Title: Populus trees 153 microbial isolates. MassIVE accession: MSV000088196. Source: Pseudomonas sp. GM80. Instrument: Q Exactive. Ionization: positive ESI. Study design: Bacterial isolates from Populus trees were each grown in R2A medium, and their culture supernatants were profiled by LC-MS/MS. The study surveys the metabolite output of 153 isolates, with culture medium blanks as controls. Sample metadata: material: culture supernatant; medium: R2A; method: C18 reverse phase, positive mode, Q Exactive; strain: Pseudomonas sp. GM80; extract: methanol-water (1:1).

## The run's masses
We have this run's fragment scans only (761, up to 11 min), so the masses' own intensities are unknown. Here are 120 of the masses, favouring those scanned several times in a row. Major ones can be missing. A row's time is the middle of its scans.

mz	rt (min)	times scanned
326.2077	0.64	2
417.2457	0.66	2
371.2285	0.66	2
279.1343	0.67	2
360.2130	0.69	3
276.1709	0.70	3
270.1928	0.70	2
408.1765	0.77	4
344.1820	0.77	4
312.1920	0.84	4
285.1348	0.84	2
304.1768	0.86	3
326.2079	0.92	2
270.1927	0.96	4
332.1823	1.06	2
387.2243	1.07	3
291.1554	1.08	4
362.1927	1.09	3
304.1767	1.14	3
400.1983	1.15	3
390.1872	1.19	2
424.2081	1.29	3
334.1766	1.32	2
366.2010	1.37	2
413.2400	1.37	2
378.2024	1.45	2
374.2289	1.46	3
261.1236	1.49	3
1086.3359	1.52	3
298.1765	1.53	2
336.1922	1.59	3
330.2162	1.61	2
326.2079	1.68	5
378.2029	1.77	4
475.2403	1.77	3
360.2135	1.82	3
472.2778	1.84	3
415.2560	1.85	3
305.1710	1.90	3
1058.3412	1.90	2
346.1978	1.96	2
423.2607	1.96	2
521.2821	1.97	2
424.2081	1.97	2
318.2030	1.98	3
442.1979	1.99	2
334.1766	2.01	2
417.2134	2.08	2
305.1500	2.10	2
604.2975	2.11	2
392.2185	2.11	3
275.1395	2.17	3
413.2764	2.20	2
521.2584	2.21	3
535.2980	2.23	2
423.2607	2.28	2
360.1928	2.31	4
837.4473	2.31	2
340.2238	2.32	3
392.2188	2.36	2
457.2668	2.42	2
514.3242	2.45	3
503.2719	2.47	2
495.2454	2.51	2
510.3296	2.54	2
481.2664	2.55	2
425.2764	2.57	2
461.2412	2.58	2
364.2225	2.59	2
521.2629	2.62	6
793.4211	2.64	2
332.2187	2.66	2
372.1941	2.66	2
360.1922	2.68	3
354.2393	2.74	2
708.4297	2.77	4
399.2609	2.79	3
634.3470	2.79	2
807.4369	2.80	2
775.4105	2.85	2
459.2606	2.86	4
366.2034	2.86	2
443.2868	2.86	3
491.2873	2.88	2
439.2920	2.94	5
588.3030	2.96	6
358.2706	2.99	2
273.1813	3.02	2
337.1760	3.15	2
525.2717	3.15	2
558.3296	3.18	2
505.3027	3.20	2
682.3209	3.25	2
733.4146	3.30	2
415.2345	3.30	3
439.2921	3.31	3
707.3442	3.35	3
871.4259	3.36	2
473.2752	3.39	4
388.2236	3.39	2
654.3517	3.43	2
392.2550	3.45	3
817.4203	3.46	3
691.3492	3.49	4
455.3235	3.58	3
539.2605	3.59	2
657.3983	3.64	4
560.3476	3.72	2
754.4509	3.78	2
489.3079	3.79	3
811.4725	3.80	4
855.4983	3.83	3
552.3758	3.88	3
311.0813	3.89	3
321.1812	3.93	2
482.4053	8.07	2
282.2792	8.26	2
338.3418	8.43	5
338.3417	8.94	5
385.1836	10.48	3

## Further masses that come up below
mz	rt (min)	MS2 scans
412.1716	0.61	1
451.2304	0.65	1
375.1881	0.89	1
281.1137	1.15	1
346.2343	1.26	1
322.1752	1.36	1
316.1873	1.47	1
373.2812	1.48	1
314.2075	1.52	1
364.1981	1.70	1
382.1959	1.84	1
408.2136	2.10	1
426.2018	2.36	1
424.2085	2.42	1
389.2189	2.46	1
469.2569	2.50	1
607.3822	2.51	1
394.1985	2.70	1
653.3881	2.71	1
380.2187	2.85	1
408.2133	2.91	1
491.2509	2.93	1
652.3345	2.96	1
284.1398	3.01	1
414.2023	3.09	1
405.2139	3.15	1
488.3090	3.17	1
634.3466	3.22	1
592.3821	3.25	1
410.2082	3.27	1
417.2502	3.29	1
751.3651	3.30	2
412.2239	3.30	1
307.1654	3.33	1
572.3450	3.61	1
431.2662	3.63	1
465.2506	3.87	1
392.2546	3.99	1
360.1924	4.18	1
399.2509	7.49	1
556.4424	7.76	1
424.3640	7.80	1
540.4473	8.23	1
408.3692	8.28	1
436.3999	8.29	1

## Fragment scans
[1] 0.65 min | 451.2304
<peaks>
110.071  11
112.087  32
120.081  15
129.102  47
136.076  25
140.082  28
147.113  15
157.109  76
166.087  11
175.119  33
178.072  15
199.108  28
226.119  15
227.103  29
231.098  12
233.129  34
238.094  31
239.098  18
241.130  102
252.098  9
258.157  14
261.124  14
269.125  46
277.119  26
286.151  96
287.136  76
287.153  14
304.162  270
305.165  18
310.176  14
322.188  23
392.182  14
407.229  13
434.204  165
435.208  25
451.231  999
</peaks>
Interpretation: [M+H]+ of C20H30N6O6; a weak lead is Arg-Glu-Phe, NC(N)=NCCCC(N)C(=O)NC(CCC(=O)O)C(=O)NC(Cc1ccccc1)C(=O)O or something close to it. Estimated probability 0.52.
Fragment ions:
451.231: precursor
434.204: C20H28N5O6+
392.182: C19H26N3O6+
322.188: C15H24N5O3+
310.176: C15H24N3O4+
304.162: C11H22N5O5+
287.136: C11H19N4O5+
286.151: C11H20N5O4+
277.119: C14H17N2O4+
269.125: C11H17N4O4+
261.124: C14H17N2O3+
258.157: C10H20N5O3+
241.130: C10H17N4O3+
238.094: C9H12N5O3+
233.129: C13H17N2O2+
231.098: C9H15N2O5+
227.103: C10H15N2O4+
226.119: C10H16N3O3+
199.108: C9H15N2O3+
178.072: C7H8N5O+
175.119: C6H15N4O2+
166.087: C9H12NO2+
157.109: C6H13N4O+
147.113: C6H15N2O2+
140.082: C6H10N3O+
112.087: C5H10N3+
110.071: C5H8N3+
Chance of each structure for C20H30N6O6 [M+H]+:
22% Arg-Glu-Phe, NC(N)=NCCCC(N)C(=O)NC(CCC(=O)O)C(=O)NC(Cc1ccccc1)C(=O)O
78% something else

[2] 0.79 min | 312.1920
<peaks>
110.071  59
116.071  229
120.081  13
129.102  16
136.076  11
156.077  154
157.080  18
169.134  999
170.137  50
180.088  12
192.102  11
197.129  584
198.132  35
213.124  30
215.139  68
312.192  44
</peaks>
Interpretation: [M+H]+ of C15H25N3O4; a weak lead is Pro-Val-Pro, CC(C)C(NC(=O)C1CCCN1)C(=O)N1CCCC1C(=O)O or something close to it. Estimated probability 0.52.
Fragment ions:
312.192: precursor
215.139: C10H19N2O3+
197.129: C10H17N2O2+
169.134: C9H17N2O+
156.077: C6H10N3O2+
116.071: C5H10NO2+
110.071: C5H8N3+
Chance of each structure for C15H25N3O4 [M+H]+:
42% Pro-Val-Pro, CC(C)C(NC(=O)C1CCCN1)C(=O)N1CCCC1C(=O)O
11% Val-pro-pro, CC(C)C(N)C(=O)N1CCCC1C(=O)N1CCCC1C(=O)O
47% something else

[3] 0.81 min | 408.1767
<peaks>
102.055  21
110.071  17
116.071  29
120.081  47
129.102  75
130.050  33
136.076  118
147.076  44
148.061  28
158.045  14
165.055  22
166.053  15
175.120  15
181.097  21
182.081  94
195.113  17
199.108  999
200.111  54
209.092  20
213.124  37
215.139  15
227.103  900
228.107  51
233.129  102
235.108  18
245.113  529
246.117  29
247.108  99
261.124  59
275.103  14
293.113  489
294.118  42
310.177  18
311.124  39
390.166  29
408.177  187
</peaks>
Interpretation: [M+H]+ of C19H25N3O7; a weak lead is Pro-Glu-Tyr, O=C(O)CCC(NC(=O)C1CCCN1)C(=O)NC(Cc1ccc(O)cc1)C(=O)O or something close to it. Estimated probability 0.52.
Fragment ions:
408.177: precursor
293.113: C14H17N2O5+
261.124: C14H17N2O3+
247.108: C13H15N2O3+
245.113: C10H17N2O5+
233.129: C13H17N2O2+
227.103: C10H15N2O4+
199.108: C9H15N2O3+
182.081: C9H12NO3+
147.076: C5H11N2O3+
Chance of each structure for C19H25N3O7 [M+H]+:
30% Pro-Glu-Tyr, O=C(O)CCC(NC(=O)C1CCCN1)C(=O)NC(Cc1ccc(O)cc1)C(=O)O
70% something else

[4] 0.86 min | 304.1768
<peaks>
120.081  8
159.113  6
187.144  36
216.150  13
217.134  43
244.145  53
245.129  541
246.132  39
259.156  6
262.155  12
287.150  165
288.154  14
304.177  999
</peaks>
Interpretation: [M+H]+ of C15H21N5O2; probably N=C(N)NCCCC1NC(=O)C(Cc2ccccc2)NC1=O or a near isomer. Estimated probability 0.74.
Fragment ions:
304.177: precursor
287.150: C15H19N4O2+
245.129: C14H17N2O2+
244.145: C14H18N3O+
217.134: C13H17N2O+
187.144: C9H19N2O2+

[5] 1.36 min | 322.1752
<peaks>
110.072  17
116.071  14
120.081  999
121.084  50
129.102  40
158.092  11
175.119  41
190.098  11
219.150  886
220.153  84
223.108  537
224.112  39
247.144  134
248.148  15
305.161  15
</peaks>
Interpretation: [M+H]+ of C16H23N3O4; probably Val-Phe-Gly, CC(C)C(N)C(=O)NC(Cc1ccccc1)C(=O)NCC(=O)O or a near isomer. Estimated probability 0.79.
Fragment ions:
247.144: C14H19N2O2+
223.108: C11H15N2O3+
219.150: C13H19N2O+

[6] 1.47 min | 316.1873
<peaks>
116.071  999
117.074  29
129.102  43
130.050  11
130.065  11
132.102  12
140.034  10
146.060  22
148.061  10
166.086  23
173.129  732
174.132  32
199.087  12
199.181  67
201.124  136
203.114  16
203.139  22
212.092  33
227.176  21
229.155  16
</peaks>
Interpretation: [M+H]+ of C14H25N3O5; a weak lead is Leu-Ser-Pro, CC(C)CC(N)C(=O)NC(CO)C(=O)N1CCCC1C(=O)O or something close to it. Estimated probability 0.51. Likely class: Carboxylic acids and derivatives.
Fragment ions:
201.124: C9H17N2O3+
199.181: C11H23N2O+
173.129: C8H17N2O2+
116.071: C5H10NO2+

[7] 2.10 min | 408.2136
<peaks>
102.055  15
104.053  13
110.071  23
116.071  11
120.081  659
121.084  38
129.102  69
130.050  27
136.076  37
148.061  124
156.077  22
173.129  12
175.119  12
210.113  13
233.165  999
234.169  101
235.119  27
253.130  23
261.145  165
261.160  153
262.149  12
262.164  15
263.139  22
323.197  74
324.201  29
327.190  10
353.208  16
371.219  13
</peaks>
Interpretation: [M+H]+ of C20H29N3O6; a weak lead is Phe-Leu-Glu, CC(C)CC(NC(=O)C(N)Cc1ccccc1)C(=O)NC(CCC(=O)O)C(=O)O or something close to it. Estimated probability 0.53.
Fragment ions:
323.197: C17H27N2O4+
261.160: C15H21N2O2+
261.145: C11H21N2O5+
233.165: C14H21N2O+
148.061: C5H10NO4+
Chance of each structure for C20H29N3O6 [M+H]+:
16% Phe-Leu-Glu, CC(C)CC(NC(=O)C(N)Cc1ccccc1)C(=O)NC(CCC(=O)O)C(=O)O
11% Phe-Ile-Glu, CCC(C)C(NC(=O)C(N)Cc1ccccc1)C(=O)NC(CCC(=O)O)C(=O)O
3% Ile-Phe-Glu, CCC(C)C(N)C(=O)NC(Cc1ccccc1)C(=O)NC(CCC(=O)O)C(=O)O
70% something else

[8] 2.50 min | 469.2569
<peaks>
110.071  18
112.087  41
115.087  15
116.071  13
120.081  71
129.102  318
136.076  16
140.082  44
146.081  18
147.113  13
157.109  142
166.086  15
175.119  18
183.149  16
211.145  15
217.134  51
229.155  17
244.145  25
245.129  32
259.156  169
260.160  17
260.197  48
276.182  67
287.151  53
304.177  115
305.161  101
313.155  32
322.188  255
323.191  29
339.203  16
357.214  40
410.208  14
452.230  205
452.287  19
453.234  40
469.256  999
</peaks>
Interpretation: [M+H]+ of C24H32N6O4; a weak lead is Arg-Phe-Phe, NC(N)=NCCCC(N)C(=O)NC(Cc1ccccc1)C(=O)NC(Cc1ccccc1)C(=O)O or something close to it. Estimated probability 0.52.
Fragment ions:
469.256: precursor
452.230: C24H30N5O4+
410.208: C23H28N3O4+
339.203: C16H27N4O4+
322.188: C15H24N5O3+
313.155: C18H21N2O3+
305.161: C15H21N4O3+
304.177: C15H22N5O2+
287.151: C15H19N4O2+
276.182: C14H22N5O+
260.197: C12H26N3O3+
259.156: C14H19N4O+
245.129: C14H17N2O2+
244.145: C14H18N3O+
229.155: C11H21N2O3+
217.134: C13H17N2O+
211.145: C11H19N2O2+
183.149: C10H19N2O+
175.119: C6H15N4O2+
166.086: C9H12NO2+
157.109: C6H13N4O+
147.113: C6H15N2O2+
146.081: C6H12NO3+
140.082: C6H10N3O+
116.071: C5H10NO2+
115.087: C5H11N2O+
112.087: C5H10N3+
110.071: C5H8N3+
Chance of each structure for C24H32N6O4 [M+H]+:
39% Arg-Phe-Phe, NC(N)=NCCCC(N)C(=O)NC(Cc1ccccc1)C(=O)NC(Cc1ccccc1)C(=O)O
5% Phe-Arg-Phe, NC(N)=NCCCC(NC(=O)C(N)Cc1ccccc1)C(=O)NC(Cc1ccccc1)C(=O)O
56% something else

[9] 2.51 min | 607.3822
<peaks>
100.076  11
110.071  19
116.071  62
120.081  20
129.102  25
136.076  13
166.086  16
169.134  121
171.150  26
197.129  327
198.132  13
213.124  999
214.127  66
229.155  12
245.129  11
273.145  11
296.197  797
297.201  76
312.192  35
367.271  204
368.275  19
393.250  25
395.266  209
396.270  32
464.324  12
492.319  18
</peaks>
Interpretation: [M+H]+ of C30H50N6O7; a weak lead is CC(C)C(NC(=O)C1CCCN1)C(=O)NC(C(=O)NC(C(=O)N1CCCC1C(=O)N1CCCC1C(=O)O)C(C)C)C(C)C or something close to it. Estimated probability 0.65.
Fragment ions:
395.266: C20H35N4O4+
367.271: C19H35N4O3+
296.197: C15H26N3O3+
213.124: C10H17N2O3+
197.129: C10H17N2O2+
169.134: C9H17N2O+
116.071: C5H10NO2+

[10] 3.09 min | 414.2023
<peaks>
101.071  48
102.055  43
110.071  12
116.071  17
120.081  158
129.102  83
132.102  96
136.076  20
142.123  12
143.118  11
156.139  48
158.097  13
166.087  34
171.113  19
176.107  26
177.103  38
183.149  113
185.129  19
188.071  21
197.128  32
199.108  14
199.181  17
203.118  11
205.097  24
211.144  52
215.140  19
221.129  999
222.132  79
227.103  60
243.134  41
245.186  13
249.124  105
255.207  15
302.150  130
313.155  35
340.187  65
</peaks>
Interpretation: [M+H]+ of C22H27N3O5; a weak lead is Thr-Phe-Phe, CC(O)C(N)C(=O)NC(Cc1ccccc1)C(=O)NC(Cc1ccccc1)C(=O)O or something close to it. Estimated probability 0.70.
Fragment ions:
302.150: C16H20N3O3+
249.124: C13H17N2O3+
243.134: C11H19N2O4+
227.103: C10H15N2O4+
221.129: C12H17N2O2+
211.144: C11H19N2O2+
183.149: C10H19N2O+
156.139: C9H18NO+
132.102: C6H14NO2+
102.055: C4H8NO2+
101.071: C4H9N2O+

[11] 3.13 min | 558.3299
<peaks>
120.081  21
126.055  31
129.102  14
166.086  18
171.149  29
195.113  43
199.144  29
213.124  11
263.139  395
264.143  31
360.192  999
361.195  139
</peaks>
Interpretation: [M+H]+ of C29H43N5O6; probably CC(C)C(N)C(=O)NC(C(=O)N1CCCC1C(=O)N1CCCC1C(=O)NC(Cc1ccccc1)C(=O)O)C(C)C or a near isomer. Estimated probability 0.78. Likely class: Polypeptides.
Fragment ions:
360.192: C19H26N3O4+
263.139: C14H19N2O3+
195.113: C10H15N2O2+

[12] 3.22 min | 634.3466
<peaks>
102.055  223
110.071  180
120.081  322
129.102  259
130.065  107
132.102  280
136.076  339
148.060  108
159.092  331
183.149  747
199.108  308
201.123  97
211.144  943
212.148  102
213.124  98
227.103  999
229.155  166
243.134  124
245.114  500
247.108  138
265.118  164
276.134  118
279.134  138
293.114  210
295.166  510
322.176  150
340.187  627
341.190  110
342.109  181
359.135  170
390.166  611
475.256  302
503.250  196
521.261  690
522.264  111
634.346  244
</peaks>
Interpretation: [M+H]+ of C31H47N5O9; a weak lead is CCC(C)C(NC(=O)C(Cc1ccc(O)cc1)NC(=O)C(CC(C)C)NC(=O)C1CCCN1C(=O)C(N)CCC(=O)O)C(=O)O or something close to it. Estimated probability 0.51. Likely class: Polypeptides.
Fragment ions:
634.346: precursor
521.261: C25H37N4O8+
503.250: C25H35N4O7+
475.256: C24H35N4O6+
390.166: C19H24N3O6+
342.109: C17H16N3O5+
340.187: C16H26N3O5+
322.176: C16H24N3O4+
295.166: C15H23N2O4+
293.114: C14H17N2O5+
279.134: C14H19N2O4+
276.134: C14H18N3O3+
265.118: C13H17N2O4+
247.108: C13H15N2O3+
245.114: C10H17N2O5+
243.134: C11H19N2O4+
229.155: C11H21N2O3+
227.103: C10H15N2O4+
213.124: C10H17N2O3+
211.144: C11H19N2O2+
201.123: C9H17N2O3+
199.108: C9H15N2O3+
183.149: C10H19N2O+
159.092: C10H11N2+
148.060: C5H10NO4+
132.102: C6H14NO2+
130.065: C9H8N+
110.071: C5H8N3+
102.055: C4H8NO2+

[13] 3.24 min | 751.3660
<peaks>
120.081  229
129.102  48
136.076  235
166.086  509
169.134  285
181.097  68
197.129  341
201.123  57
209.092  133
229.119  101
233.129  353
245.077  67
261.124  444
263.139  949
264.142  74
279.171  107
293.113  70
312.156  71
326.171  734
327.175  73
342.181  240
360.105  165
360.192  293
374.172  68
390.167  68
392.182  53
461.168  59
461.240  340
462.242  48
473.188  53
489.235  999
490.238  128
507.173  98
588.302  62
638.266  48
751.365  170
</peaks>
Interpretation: [M+H]+ of C38H50N6O10; probably CC(C)C(NC(=O)C1CCCN1C(=O)C(N)Cc1ccc(O)cc1)C(=O)NC(CCC(=O)O)C(=O)N1CCCC1C(=O)NC(Cc1ccccc1)C(=O)O or a near isomer. Estimated probability 0.78.
Fragment ions:
751.365: precursor
588.302: C29H42N5O8+
507.173: C22H27N4O10+
489.235: C24H33N4O7+
473.188: C19H29N4O10+
461.168: C21H25N4O8+
392.182: C19H26N3O6+
390.167: C19H24N3O6+
374.172: C19H24N3O5+
360.192: C19H26N3O4+
360.105: C13H18N3O9+
342.181: C19H24N3O3+
326.171: C15H24N3O5+
312.156: C14H22N3O5+
293.113: C14H17N2O5+
279.171: C15H23N2O3+
263.139: C14H19N2O3+
261.124: C14H17N2O3+
245.077: C9H13N2O6+
233.129: C13H17N2O2+
209.092: C10H13N2O3+
201.123: C9H17N2O3+
197.129: C10H17N2O2+
181.097: C9H13N2O2+
169.134: C9H17N2O+
166.086: C9H12NO2+

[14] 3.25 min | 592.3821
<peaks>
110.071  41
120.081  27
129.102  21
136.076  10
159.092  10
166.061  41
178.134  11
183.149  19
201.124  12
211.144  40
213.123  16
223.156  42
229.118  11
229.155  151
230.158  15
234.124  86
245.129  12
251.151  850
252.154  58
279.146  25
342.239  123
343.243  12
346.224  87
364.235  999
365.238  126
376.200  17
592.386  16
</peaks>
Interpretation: [M+H]+ of C29H49N7O6; a weak lead is CCC(C)C(NC(=O)C1CCCN1C(=O)C(Cc1cnc[nH]1)NC(=O)C(CC(C)C)NC(=O)C(N)CC(C)C)C(=O)O or something close to it. Estimated probability 0.52. Likely class: Polypeptides.
Fragment ions:
592.386: precursor
364.235: C18H30N5O3+
251.151: C12H19N4O2+
234.124: C12H16N3O2+
229.155: C11H21N2O3+
223.156: C11H19N4O+
166.061: C7H8N3O2+
110.071: C5H8N3+

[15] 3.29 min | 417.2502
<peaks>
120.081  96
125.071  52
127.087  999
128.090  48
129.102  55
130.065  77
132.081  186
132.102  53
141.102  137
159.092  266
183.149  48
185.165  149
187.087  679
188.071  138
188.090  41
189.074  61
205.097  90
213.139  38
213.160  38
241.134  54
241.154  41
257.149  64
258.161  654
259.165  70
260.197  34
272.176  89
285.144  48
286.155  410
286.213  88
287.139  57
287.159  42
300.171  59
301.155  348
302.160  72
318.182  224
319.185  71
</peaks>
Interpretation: [M+H]+ of C22H32N4O4; a weak lead is CC(C)CC(NC(=O)C(N)C(C)C)C(=O)NC(Cc1c[nH]c2ccccc12)C(=O)O or something close to it. Estimated probability 0.52.
Fragment ions:
318.182: C17H24N3O3+
301.155: C17H21N2O3+
300.171: C17H22N3O2+
287.139: C16H19N2O3+
286.213: C14H28N3O3+
286.155: C16H20N3O2+
272.176: C16H22N3O+
258.161: C15H20N3O+
241.154: C12H21N2O3+
241.134: C15H17N2O+
205.097: C11H13N2O2+
188.071: C11H10NO2+
187.087: C11H11N2O+
185.165: C10H21N2O+
183.149: C10H19N2O+
159.092: C10H11N2+
141.102: C7H13N2O+
132.102: C6H14NO2+
132.081: C9H10N+
130.065: C9H8N+
127.087: C6H11N2O+
125.071: C6H9N2O+

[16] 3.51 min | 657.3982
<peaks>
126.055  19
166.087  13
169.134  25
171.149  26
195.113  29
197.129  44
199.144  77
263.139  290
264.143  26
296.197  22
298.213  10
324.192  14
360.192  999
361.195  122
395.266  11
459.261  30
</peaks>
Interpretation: [M+H]+ of C34H52N6O7; probably CC(C)C(N)C(=O)NC(C(=O)NC(C(=O)N1CCCC1C(=O)N1CCCC1C(=O)NC(Cc1ccccc1)C(=O)O)C(C)C)C(C)C or a near isomer. Estimated probability 0.72. Likely class: Polypeptides.
Fragment ions:
360.192: C19H26N3O4+
263.139: C14H19N2O3+
199.144: C10H19N2O2+
197.129: C10H17N2O2+

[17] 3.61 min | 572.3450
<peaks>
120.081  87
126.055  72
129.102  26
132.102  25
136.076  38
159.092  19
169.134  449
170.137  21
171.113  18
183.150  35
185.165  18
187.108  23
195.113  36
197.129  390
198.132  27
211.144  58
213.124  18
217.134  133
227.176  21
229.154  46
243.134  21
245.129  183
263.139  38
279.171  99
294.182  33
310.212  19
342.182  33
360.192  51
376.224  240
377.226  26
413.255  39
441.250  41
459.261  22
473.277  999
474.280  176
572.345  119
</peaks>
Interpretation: [M+H]+ of C30H45N5O6; a weak lead is CC(C)CC(NC(=O)C(Cc1ccccc1)NC(=O)C1CCCN1C(=O)C1CCCN1C(=O)C(N)C(C)C)C(=O)O or something close to it. Estimated probability 0.56.
Fragment ions:
572.345: precursor
473.277: C25H37N4O5+
441.250: C24H33N4O4+
376.224: C20H30N3O4+
360.192: C19H26N3O4+
279.171: C15H23N2O3+
245.129: C14H17N2O2+
229.154: C11H21N2O3+
217.134: C13H17N2O+
211.144: C11H19N2O2+
197.129: C10H17N2O2+
169.134: C9H17N2O+
126.055: C6H8NO2+

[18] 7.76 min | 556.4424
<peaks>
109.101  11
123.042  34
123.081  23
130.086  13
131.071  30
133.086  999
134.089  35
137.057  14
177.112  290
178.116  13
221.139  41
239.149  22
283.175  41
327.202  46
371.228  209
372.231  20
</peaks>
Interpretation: [M+NH4]+ of C28H58O9; a weak lead is Octaethylene glycol monododecyl ether, CCCCCCCCCCCCOCCOCCOCCOCCOCCOCCOCCOCCO or something close to it. Estimated probability 0.68.
Fragment ions:
371.228: C16H35O9+
327.202: C14H31O8+
283.175: C12H27O7+
221.139: C10H21O5+
177.112: C8H17O4+
133.086: C6H13O3+

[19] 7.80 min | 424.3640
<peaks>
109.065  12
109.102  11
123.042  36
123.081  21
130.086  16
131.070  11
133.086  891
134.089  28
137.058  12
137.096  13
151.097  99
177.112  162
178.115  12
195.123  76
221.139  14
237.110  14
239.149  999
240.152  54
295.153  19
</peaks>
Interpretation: [M+NH4]+ of C22H46O6; probably Laureth-5, CCCCCCCCCCCCOCCOCCOCCOCCOCCO or a near isomer. Estimated probability 0.79. Likely class: Organooxygen compounds.
Fragment ions:
239.149: C10H23O6+
195.123: C8H19O5+
151.097: C6H15O4+
Chance of each structure for C22H46O6 [M+NH4]+:
44% Laureth-5, CCCCCCCCCCCCOCCOCCOCCOCCOCCO
17% CCCCCCCCCCC(C)OCCOCCOCCOCCOCCO
4% CCCCCCCCCC(CC)OCCOCCOCCOCCOCCO
3% CCCCCCCC(CCCC)OCCOCCOCCOCCOCCO
32% something else

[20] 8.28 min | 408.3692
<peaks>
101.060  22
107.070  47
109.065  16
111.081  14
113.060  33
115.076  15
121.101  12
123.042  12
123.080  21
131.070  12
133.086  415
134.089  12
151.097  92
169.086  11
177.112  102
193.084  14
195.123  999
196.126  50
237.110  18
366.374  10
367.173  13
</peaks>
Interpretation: [M+NH4]+ of C22H46O5; a weak lead is 2-[2-[2-(2-tetradecoxyethoxy)ethoxy]ethoxy]ethanol, CCCCCCCCCCCCCCOCCOCCOCCOCCO or something close to it. Estimated probability 0.69.
Fragment ions:
195.123: C8H19O5+
151.097: C6H15O4+
107.070: C4H11O3+

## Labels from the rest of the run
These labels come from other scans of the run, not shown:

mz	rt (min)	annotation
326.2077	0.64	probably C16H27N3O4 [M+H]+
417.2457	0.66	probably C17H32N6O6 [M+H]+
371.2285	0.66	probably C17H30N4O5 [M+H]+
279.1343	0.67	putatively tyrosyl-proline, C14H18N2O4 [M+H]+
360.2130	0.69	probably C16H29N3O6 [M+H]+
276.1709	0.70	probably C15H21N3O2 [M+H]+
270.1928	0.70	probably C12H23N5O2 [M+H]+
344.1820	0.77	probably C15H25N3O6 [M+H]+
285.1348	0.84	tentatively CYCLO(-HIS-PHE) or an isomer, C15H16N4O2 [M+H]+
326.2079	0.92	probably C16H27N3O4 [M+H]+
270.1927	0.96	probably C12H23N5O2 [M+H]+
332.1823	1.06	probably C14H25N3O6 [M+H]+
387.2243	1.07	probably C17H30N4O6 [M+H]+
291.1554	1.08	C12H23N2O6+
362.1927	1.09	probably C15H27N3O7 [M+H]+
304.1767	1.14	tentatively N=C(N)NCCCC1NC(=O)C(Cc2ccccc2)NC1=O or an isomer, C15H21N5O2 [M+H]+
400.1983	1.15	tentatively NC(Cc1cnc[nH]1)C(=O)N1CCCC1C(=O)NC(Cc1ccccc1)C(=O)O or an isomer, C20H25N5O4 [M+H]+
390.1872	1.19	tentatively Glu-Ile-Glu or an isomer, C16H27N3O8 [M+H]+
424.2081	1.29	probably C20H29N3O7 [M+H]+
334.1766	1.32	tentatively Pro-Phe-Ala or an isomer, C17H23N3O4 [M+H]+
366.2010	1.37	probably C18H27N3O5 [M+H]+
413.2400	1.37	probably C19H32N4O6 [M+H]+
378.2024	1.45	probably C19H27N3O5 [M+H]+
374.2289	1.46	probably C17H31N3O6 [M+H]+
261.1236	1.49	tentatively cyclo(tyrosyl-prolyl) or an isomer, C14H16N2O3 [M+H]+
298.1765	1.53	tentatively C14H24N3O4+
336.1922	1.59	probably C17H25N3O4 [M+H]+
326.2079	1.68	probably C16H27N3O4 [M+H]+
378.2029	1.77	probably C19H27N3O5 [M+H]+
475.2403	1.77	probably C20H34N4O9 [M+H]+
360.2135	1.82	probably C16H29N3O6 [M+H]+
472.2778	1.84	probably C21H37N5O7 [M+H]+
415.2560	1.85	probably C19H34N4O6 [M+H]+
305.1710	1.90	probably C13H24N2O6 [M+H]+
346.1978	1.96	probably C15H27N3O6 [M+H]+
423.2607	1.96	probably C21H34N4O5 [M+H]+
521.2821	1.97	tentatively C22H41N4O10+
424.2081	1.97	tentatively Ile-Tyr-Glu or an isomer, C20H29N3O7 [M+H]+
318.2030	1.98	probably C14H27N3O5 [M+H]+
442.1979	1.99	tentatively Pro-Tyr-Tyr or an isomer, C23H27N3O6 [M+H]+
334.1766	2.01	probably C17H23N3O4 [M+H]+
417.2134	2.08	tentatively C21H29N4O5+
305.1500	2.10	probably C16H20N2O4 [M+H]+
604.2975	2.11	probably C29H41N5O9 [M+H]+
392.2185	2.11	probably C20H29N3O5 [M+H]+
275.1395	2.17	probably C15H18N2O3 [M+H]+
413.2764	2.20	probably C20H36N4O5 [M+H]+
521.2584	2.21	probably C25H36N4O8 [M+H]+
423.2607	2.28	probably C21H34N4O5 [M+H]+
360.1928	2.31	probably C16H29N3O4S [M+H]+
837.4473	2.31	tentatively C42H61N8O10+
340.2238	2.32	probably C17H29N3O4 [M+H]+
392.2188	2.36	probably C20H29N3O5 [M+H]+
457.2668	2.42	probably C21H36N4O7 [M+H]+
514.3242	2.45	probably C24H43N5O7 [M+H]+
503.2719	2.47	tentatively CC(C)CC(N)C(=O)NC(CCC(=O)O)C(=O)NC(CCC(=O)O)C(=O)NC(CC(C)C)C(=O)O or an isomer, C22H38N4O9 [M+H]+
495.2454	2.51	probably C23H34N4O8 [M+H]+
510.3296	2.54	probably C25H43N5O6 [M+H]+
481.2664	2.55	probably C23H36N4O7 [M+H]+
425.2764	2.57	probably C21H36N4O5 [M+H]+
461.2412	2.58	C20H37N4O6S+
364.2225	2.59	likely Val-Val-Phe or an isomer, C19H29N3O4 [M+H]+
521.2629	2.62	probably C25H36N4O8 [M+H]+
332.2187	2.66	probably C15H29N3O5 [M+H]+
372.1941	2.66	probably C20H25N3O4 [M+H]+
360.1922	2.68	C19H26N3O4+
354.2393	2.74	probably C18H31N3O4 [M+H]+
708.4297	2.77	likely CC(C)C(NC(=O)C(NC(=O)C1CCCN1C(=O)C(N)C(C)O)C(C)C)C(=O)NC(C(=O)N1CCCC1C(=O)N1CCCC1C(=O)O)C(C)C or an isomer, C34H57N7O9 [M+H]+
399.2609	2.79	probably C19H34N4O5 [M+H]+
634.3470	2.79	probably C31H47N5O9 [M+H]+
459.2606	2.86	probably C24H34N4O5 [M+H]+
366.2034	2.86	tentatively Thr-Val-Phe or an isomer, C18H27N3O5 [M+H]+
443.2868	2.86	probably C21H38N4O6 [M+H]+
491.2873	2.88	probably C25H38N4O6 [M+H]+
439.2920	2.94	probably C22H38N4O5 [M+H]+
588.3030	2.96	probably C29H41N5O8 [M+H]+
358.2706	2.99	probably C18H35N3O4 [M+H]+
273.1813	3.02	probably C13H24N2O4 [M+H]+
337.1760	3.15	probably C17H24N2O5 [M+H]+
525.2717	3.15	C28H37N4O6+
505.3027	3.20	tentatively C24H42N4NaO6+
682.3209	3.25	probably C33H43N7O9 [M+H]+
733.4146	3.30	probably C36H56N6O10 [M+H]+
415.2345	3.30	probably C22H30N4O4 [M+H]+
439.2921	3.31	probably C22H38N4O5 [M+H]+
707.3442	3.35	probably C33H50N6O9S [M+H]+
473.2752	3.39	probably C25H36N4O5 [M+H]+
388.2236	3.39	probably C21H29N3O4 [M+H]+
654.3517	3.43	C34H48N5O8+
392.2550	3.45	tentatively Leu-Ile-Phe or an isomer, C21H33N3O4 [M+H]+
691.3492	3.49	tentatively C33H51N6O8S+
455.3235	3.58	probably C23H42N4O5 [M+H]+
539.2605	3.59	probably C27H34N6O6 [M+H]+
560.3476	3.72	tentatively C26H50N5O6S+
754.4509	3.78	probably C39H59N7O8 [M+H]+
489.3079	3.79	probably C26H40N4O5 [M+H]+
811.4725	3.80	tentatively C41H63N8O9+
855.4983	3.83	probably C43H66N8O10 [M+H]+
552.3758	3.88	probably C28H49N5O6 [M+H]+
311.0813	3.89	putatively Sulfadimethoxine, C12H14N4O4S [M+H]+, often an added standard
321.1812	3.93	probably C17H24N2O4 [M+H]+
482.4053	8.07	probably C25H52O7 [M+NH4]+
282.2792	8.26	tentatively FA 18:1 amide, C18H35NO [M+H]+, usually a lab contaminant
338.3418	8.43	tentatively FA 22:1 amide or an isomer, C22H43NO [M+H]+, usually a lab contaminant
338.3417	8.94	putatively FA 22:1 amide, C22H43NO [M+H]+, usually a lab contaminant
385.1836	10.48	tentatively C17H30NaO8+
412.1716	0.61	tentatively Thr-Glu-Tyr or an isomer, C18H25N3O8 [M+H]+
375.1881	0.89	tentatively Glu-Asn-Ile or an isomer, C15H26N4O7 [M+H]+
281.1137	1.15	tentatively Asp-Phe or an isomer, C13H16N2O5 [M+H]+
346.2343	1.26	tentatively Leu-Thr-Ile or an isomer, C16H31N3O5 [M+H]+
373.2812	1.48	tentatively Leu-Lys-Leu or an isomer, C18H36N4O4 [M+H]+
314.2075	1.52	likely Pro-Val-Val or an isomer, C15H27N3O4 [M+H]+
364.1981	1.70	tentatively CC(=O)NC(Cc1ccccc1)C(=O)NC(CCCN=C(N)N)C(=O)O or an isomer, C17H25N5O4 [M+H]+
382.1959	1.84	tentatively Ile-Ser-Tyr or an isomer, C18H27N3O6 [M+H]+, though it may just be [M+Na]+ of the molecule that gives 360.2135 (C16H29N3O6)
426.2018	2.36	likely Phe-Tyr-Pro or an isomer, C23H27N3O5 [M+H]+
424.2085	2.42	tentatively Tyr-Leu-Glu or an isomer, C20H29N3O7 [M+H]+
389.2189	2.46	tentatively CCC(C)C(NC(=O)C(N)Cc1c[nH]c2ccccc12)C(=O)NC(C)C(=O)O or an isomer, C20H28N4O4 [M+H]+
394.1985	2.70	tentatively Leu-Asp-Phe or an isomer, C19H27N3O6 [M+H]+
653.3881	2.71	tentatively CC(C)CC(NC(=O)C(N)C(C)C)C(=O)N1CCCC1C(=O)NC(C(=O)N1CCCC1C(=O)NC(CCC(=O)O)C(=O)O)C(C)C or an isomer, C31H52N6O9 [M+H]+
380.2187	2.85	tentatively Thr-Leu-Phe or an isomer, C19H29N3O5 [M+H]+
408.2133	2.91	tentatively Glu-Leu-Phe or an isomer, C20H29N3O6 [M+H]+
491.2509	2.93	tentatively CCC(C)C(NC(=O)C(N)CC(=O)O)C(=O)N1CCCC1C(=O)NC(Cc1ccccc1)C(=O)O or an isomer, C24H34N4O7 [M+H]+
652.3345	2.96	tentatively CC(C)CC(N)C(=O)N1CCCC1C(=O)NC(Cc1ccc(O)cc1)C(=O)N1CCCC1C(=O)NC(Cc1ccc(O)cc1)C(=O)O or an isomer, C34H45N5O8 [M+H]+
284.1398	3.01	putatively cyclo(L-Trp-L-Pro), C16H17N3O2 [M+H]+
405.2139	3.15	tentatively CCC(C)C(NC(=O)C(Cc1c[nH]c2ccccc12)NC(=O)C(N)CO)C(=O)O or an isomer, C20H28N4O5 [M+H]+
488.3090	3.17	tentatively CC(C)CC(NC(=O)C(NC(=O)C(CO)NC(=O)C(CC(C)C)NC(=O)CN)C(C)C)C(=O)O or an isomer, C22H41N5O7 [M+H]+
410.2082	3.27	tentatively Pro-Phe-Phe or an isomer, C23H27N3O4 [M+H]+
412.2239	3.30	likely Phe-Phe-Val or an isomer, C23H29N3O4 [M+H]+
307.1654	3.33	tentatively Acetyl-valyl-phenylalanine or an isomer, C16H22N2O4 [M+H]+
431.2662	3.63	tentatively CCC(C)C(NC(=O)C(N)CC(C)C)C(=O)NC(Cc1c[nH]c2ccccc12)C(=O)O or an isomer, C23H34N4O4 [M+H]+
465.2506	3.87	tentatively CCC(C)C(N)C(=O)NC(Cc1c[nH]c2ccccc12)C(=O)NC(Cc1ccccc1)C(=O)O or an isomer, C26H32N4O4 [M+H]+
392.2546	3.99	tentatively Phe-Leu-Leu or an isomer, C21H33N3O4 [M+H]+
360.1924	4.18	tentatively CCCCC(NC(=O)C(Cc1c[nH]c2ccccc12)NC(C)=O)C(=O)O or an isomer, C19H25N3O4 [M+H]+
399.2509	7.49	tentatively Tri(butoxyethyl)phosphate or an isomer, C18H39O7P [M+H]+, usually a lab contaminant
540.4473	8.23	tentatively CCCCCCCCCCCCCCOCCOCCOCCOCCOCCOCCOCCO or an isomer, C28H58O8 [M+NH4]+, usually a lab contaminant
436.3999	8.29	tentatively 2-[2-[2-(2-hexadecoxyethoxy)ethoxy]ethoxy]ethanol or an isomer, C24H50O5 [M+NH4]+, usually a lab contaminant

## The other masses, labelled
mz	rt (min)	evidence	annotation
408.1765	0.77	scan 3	tentatively Pro-Glu-Tyr or an isomer, C19H25N3O7 [M+H]+
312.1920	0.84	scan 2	tentatively Pro-Val-Pro or an isomer, C15H25N3O4 [M+H]+
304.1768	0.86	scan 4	likely N=C(N)NCCCC1NC(=O)C(Cc2ccccc2)NC1=O or an isomer, C15H21N5O2 [M+H]+
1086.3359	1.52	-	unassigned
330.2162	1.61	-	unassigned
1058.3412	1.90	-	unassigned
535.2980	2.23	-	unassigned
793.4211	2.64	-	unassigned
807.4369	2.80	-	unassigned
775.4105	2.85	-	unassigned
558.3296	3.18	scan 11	likely CC(C)C(N)C(=O)NC(C(=O)N1CCCC1C(=O)N1CCCC1C(=O)NC(Cc1ccccc1)C(=O)O)C(C)C or an isomer, C29H43N5O6 [M+H]+
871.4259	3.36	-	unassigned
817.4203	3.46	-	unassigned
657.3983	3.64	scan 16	likely CC(C)C(N)C(=O)NC(C(=O)NC(C(=O)N1CCCC1C(=O)N1CCCC1C(=O)NC(Cc1ccccc1)C(=O)O)C(C)C)C(C)C or an isomer, C34H52N6O7 [M+H]+
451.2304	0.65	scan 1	tentatively Arg-Glu-Phe or an isomer, C20H30N6O6 [M+H]+
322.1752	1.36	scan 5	likely Val-Phe-Gly or an isomer, C16H23N3O4 [M+H]+
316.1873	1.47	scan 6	tentatively Leu-Ser-Pro or an isomer, C14H25N3O5 [M+H]+
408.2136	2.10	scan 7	tentatively Phe-Leu-Glu or an isomer, C20H29N3O6 [M+H]+
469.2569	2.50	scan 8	tentatively Arg-Phe-Phe or an isomer, C24H32N6O4 [M+H]+
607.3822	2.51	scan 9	tentatively CC(C)C(NC(=O)C1CCCN1)C(=O)NC(C(=O)NC(C(=O)N1CCCC1C(=O)N1CCCC1C(=O)O)C(C)C)C(C)C or an isomer, C30H50N6O7 [M+H]+
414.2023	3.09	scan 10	tentatively Thr-Phe-Phe or an isomer, C22H27N3O5 [M+H]+
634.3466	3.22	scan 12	tentatively CCC(C)C(NC(=O)C(Cc1ccc(O)cc1)NC(=O)C(CC(C)C)NC(=O)C1CCCN1C(=O)C(N)CCC(=O)O)C(=O)O or an isomer, C31H47N5O9 [M+H]+
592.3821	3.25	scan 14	tentatively CCC(C)C(NC(=O)C1CCCN1C(=O)C(Cc1cnc[nH]1)NC(=O)C(CC(C)C)NC(=O)C(N)CC(C)C)C(=O)O or an isomer, C29H49N7O6 [M+H]+
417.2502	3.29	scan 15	tentatively CC(C)CC(NC(=O)C(N)C(C)C)C(=O)NC(Cc1c[nH]c2ccccc12)C(=O)O or an isomer, C22H32N4O4 [M+H]+
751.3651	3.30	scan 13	likely CC(C)C(NC(=O)C1CCCN1C(=O)C(N)Cc1ccc(O)cc1)C(=O)NC(CCC(=O)O)C(=O)N1CCCC1C(=O)NC(Cc1ccccc1)C(=O)O or an isomer, C38H50N6O10 [M+H]+
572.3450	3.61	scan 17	tentatively CC(C)CC(NC(=O)C(Cc1ccccc1)NC(=O)C1CCCN1C(=O)C1CCCN1C(=O)C(N)C(C)C)C(=O)O or an isomer, C30H45N5O6 [M+H]+
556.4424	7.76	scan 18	tentatively Octaethylene glycol monododecyl ether or an isomer, C28H58O9 [M+NH4]+, usually a lab contaminant
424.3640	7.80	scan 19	likely Laureth-5 or an isomer, C22H46O6 [M+NH4]+, usually a lab contaminant
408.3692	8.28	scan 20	tentatively 2-[2-[2-(2-tetradecoxyethoxy)ethoxy]ethoxy]ethanol or an isomer, C22H46O5 [M+NH4]+, usually a lab contaminant

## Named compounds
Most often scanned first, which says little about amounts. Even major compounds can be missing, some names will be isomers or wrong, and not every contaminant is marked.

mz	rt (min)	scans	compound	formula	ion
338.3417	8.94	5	putatively FA 22:1 amide, usually a lab contaminant	C22H43NO	[M+H]+
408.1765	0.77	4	tentatively Pro-Glu-Tyr or an isomer	C19H25N3O7	[M+H]+
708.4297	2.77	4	likely CC(C)C(NC(=O)C(NC(=O)C1CCCN1C(=O)C(N)C(C)O)C(C)C)C(=O)NC(C(=O)N1CCCC1C(=O)N1CCCC1C(=O)O)C(C)C or an isomer	C34H57N7O9	[M+H]+
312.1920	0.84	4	tentatively Pro-Val-Pro or an isomer	C15H25N3O4	[M+H]+
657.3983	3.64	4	likely CC(C)C(N)C(=O)NC(C(=O)NC(C(=O)N1CCCC1C(=O)N1CCCC1C(=O)NC(Cc1ccccc1)C(=O)O)C(C)C)C(C)C or an isomer	C34H52N6O7	[M+H]+
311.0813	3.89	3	putatively Sulfadimethoxine, often an added standard	C12H14N4O4S	[M+H]+
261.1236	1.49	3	tentatively cyclo(tyrosyl-prolyl) or an isomer	C14H16N2O3	[M+H]+
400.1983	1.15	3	tentatively NC(Cc1cnc[nH]1)C(=O)N1CCCC1C(=O)NC(Cc1ccccc1)C(=O)O or an isomer	C20H25N5O4	[M+H]+
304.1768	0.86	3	likely N=C(N)NCCCC1NC(=O)C(Cc2ccccc2)NC1=O or an isomer	C15H21N5O2	[M+H]+
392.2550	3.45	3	tentatively Leu-Ile-Phe or an isomer	C21H33N3O4	[M+H]+
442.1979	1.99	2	tentatively Pro-Tyr-Tyr or an isomer	C23H27N3O6	[M+H]+
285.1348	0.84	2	tentatively CYCLO(-HIS-PHE) or an isomer	C15H16N4O2	[M+H]+
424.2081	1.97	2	tentatively Ile-Tyr-Glu or an isomer	C20H29N3O7	[M+H]+
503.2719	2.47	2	tentatively CC(C)CC(N)C(=O)NC(CCC(=O)O)C(=O)NC(CCC(=O)O)C(=O)NC(CC(C)C)C(=O)O or an isomer	C22H38N4O9	[M+H]+
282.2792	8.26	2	tentatively FA 18:1 amide, usually a lab contaminant	C18H35NO	[M+H]+
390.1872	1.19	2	tentatively Glu-Ile-Glu or an isomer	C16H27N3O8	[M+H]+
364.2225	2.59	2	likely Val-Val-Phe or an isomer	C19H29N3O4	[M+H]+
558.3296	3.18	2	likely CC(C)C(N)C(=O)NC(C(=O)N1CCCC1C(=O)N1CCCC1C(=O)NC(Cc1ccccc1)C(=O)O)C(C)C or an isomer	C29H43N5O6	[M+H]+
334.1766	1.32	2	tentatively Pro-Phe-Ala or an isomer	C17H23N3O4	[M+H]+
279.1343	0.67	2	putatively tyrosyl-proline	C14H18N2O4	[M+H]+
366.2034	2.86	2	tentatively Thr-Val-Phe or an isomer	C18H27N3O5	[M+H]+
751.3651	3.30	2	likely CC(C)C(NC(=O)C1CCCN1C(=O)C(N)Cc1ccc(O)cc1)C(=O)NC(CCC(=O)O)C(=O)N1CCCC1C(=O)NC(Cc1ccccc1)C(=O)O or an isomer	C38H50N6O10	[M+H]+
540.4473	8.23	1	tentatively CCCCCCCCCCCCCCOCCOCCOCCOCCOCCOCCOCCO or an isomer, usually a lab contaminant	C28H58O8	[M+NH4]+
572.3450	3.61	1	tentatively CC(C)CC(NC(=O)C(Cc1ccccc1)NC(=O)C1CCCN1C(=O)C1CCCN1C(=O)C(N)C(C)C)C(=O)O or an isomer	C30H45N5O6	[M+H]+
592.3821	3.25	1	tentatively CCC(C)C(NC(=O)C1CCCN1C(=O)C(Cc1cnc[nH]1)NC(=O)C(CC(C)C)NC(=O)C(N)CC(C)C)C(=O)O or an isomer	C29H49N7O6	[M+H]+
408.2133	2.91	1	tentatively Glu-Leu-Phe or an isomer	C20H29N3O6	[M+H]+
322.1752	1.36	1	likely Val-Phe-Gly or an isomer	C16H23N3O4	[M+H]+
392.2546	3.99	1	tentatively Phe-Leu-Leu or an isomer	C21H33N3O4	[M+H]+
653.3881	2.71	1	tentatively CC(C)CC(NC(=O)C(N)C(C)C)C(=O)N1CCCC1C(=O)NC(C(=O)N1CCCC1C(=O)NC(CCC(=O)O)C(=O)O)C(C)C or an isomer	C31H52N6O9	[M+H]+
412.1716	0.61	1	tentatively Thr-Glu-Tyr or an isomer	C18H25N3O8	[M+H]+
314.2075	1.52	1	likely Pro-Val-Val or an isomer	C15H27N3O4	[M+H]+
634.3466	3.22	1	tentatively CCC(C)C(NC(=O)C(Cc1ccc(O)cc1)NC(=O)C(CC(C)C)NC(=O)C1CCCN1C(=O)C(N)CCC(=O)O)C(=O)O or an isomer	C31H47N5O9	[M+H]+
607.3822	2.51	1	tentatively CC(C)C(NC(=O)C1CCCN1)C(=O)NC(C(=O)NC(C(=O)N1CCCC1C(=O)N1CCCC1C(=O)O)C(C)C)C(C)C or an isomer	C30H50N6O7	[M+H]+
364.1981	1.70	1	tentatively CC(=O)NC(Cc1ccccc1)C(=O)NC(CCCN=C(N)N)C(=O)O or an isomer	C17H25N5O4	[M+H]+
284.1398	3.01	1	putatively cyclo(L-Trp-L-Pro)	C16H17N3O2	[M+H]+
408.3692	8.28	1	tentatively 2-[2-[2-(2-tetradecoxyethoxy)ethoxy]ethoxy]ethanol or an isomer, usually a lab contaminant	C22H46O5	[M+NH4]+
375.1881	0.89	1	tentatively Glu-Asn-Ile or an isomer	C15H26N4O7	[M+H]+
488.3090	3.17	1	tentatively CC(C)CC(NC(=O)C(NC(=O)C(CO)NC(=O)C(CC(C)C)NC(=O)CN)C(C)C)C(=O)O or an isomer	C22H41N5O7	[M+H]+
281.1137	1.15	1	tentatively Asp-Phe or an isomer	C13H16N2O5	[M+H]+
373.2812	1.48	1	tentatively Leu-Lys-Leu or an isomer	C18H36N4O4	[M+H]+
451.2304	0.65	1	tentatively Arg-Glu-Phe or an isomer	C20H30N6O6	[M+H]+
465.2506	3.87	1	tentatively CCC(C)C(N)C(=O)NC(Cc1c[nH]c2ccccc12)C(=O)NC(Cc1ccccc1)C(=O)O or an isomer	C26H32N4O4	[M+H]+
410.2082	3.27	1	tentatively Pro-Phe-Phe or an isomer	C23H27N3O4	[M+H]+
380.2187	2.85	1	tentatively Thr-Leu-Phe or an isomer	C19H29N3O5	[M+H]+
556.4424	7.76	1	tentatively Octaethylene glycol monododecyl ether or an isomer, usually a lab contaminant	C28H58O9	[M+NH4]+
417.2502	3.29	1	tentatively CC(C)CC(NC(=O)C(N)C(C)C)C(=O)NC(Cc1c[nH]c2ccccc12)C(=O)O or an isomer	C22H32N4O4	[M+H]+
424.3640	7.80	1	likely Laureth-5 or an isomer, usually a lab contaminant	C22H46O6	[M+NH4]+
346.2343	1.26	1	tentatively Leu-Thr-Ile or an isomer	C16H31N3O5	[M+H]+
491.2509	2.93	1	tentatively CCC(C)C(NC(=O)C(N)CC(=O)O)C(=O)N1CCCC1C(=O)NC(Cc1ccccc1)C(=O)O or an isomer	C24H34N4O7	[M+H]+
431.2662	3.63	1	tentatively CCC(C)C(NC(=O)C(N)CC(C)C)C(=O)NC(Cc1c[nH]c2ccccc12)C(=O)O or an isomer	C23H34N4O4	[M+H]+
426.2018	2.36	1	likely Phe-Tyr-Pro or an isomer	C23H27N3O5	[M+H]+
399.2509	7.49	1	tentatively Tri(butoxyethyl)phosphate or an isomer, usually a lab contaminant	C18H39O7P	[M+H]+
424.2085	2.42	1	tentatively Tyr-Leu-Glu or an isomer	C20H29N3O7	[M+H]+
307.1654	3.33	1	tentatively Acetyl-valyl-phenylalanine or an isomer	C16H22N2O4	[M+H]+
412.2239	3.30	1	likely Phe-Phe-Val or an isomer	C23H29N3O4	[M+H]+
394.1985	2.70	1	tentatively Leu-Asp-Phe or an isomer	C19H27N3O6	[M+H]+
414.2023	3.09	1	tentatively Thr-Phe-Phe or an isomer	C22H27N3O5	[M+H]+
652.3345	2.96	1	tentatively CC(C)CC(N)C(=O)N1CCCC1C(=O)NC(Cc1ccc(O)cc1)C(=O)N1CCCC1C(=O)NC(Cc1ccc(O)cc1)C(=O)O or an isomer	C34H45N5O8	[M+H]+
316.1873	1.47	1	tentatively Leu-Ser-Pro or an isomer	C14H25N3O5	[M+H]+
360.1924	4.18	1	tentatively CCCCC(NC(=O)C(Cc1c[nH]c2ccccc12)NC(C)=O)C(=O)O or an isomer	C19H25N3O4	[M+H]+
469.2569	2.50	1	tentatively Arg-Phe-Phe or an isomer	C24H32N6O4	[M+H]+
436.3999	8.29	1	tentatively 2-[2-[2-(2-hexadecoxyethoxy)ethoxy]ethoxy]ethanol or an isomer, usually a lab contaminant	C24H50O5	[M+NH4]+
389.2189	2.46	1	tentatively CCC(C)C(NC(=O)C(N)Cc1c[nH]c2ccccc12)C(=O)NC(C)C(=O)O or an isomer	C20H28N4O4	[M+H]+
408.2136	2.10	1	tentatively Phe-Leu-Glu or an isomer	C20H29N3O6	[M+H]+
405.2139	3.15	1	tentatively CCC(C)C(NC(=O)C(Cc1c[nH]c2ccccc12)NC(=O)C(N)CO)C(=O)O or an isomer	C20H28N4O5	[M+H]+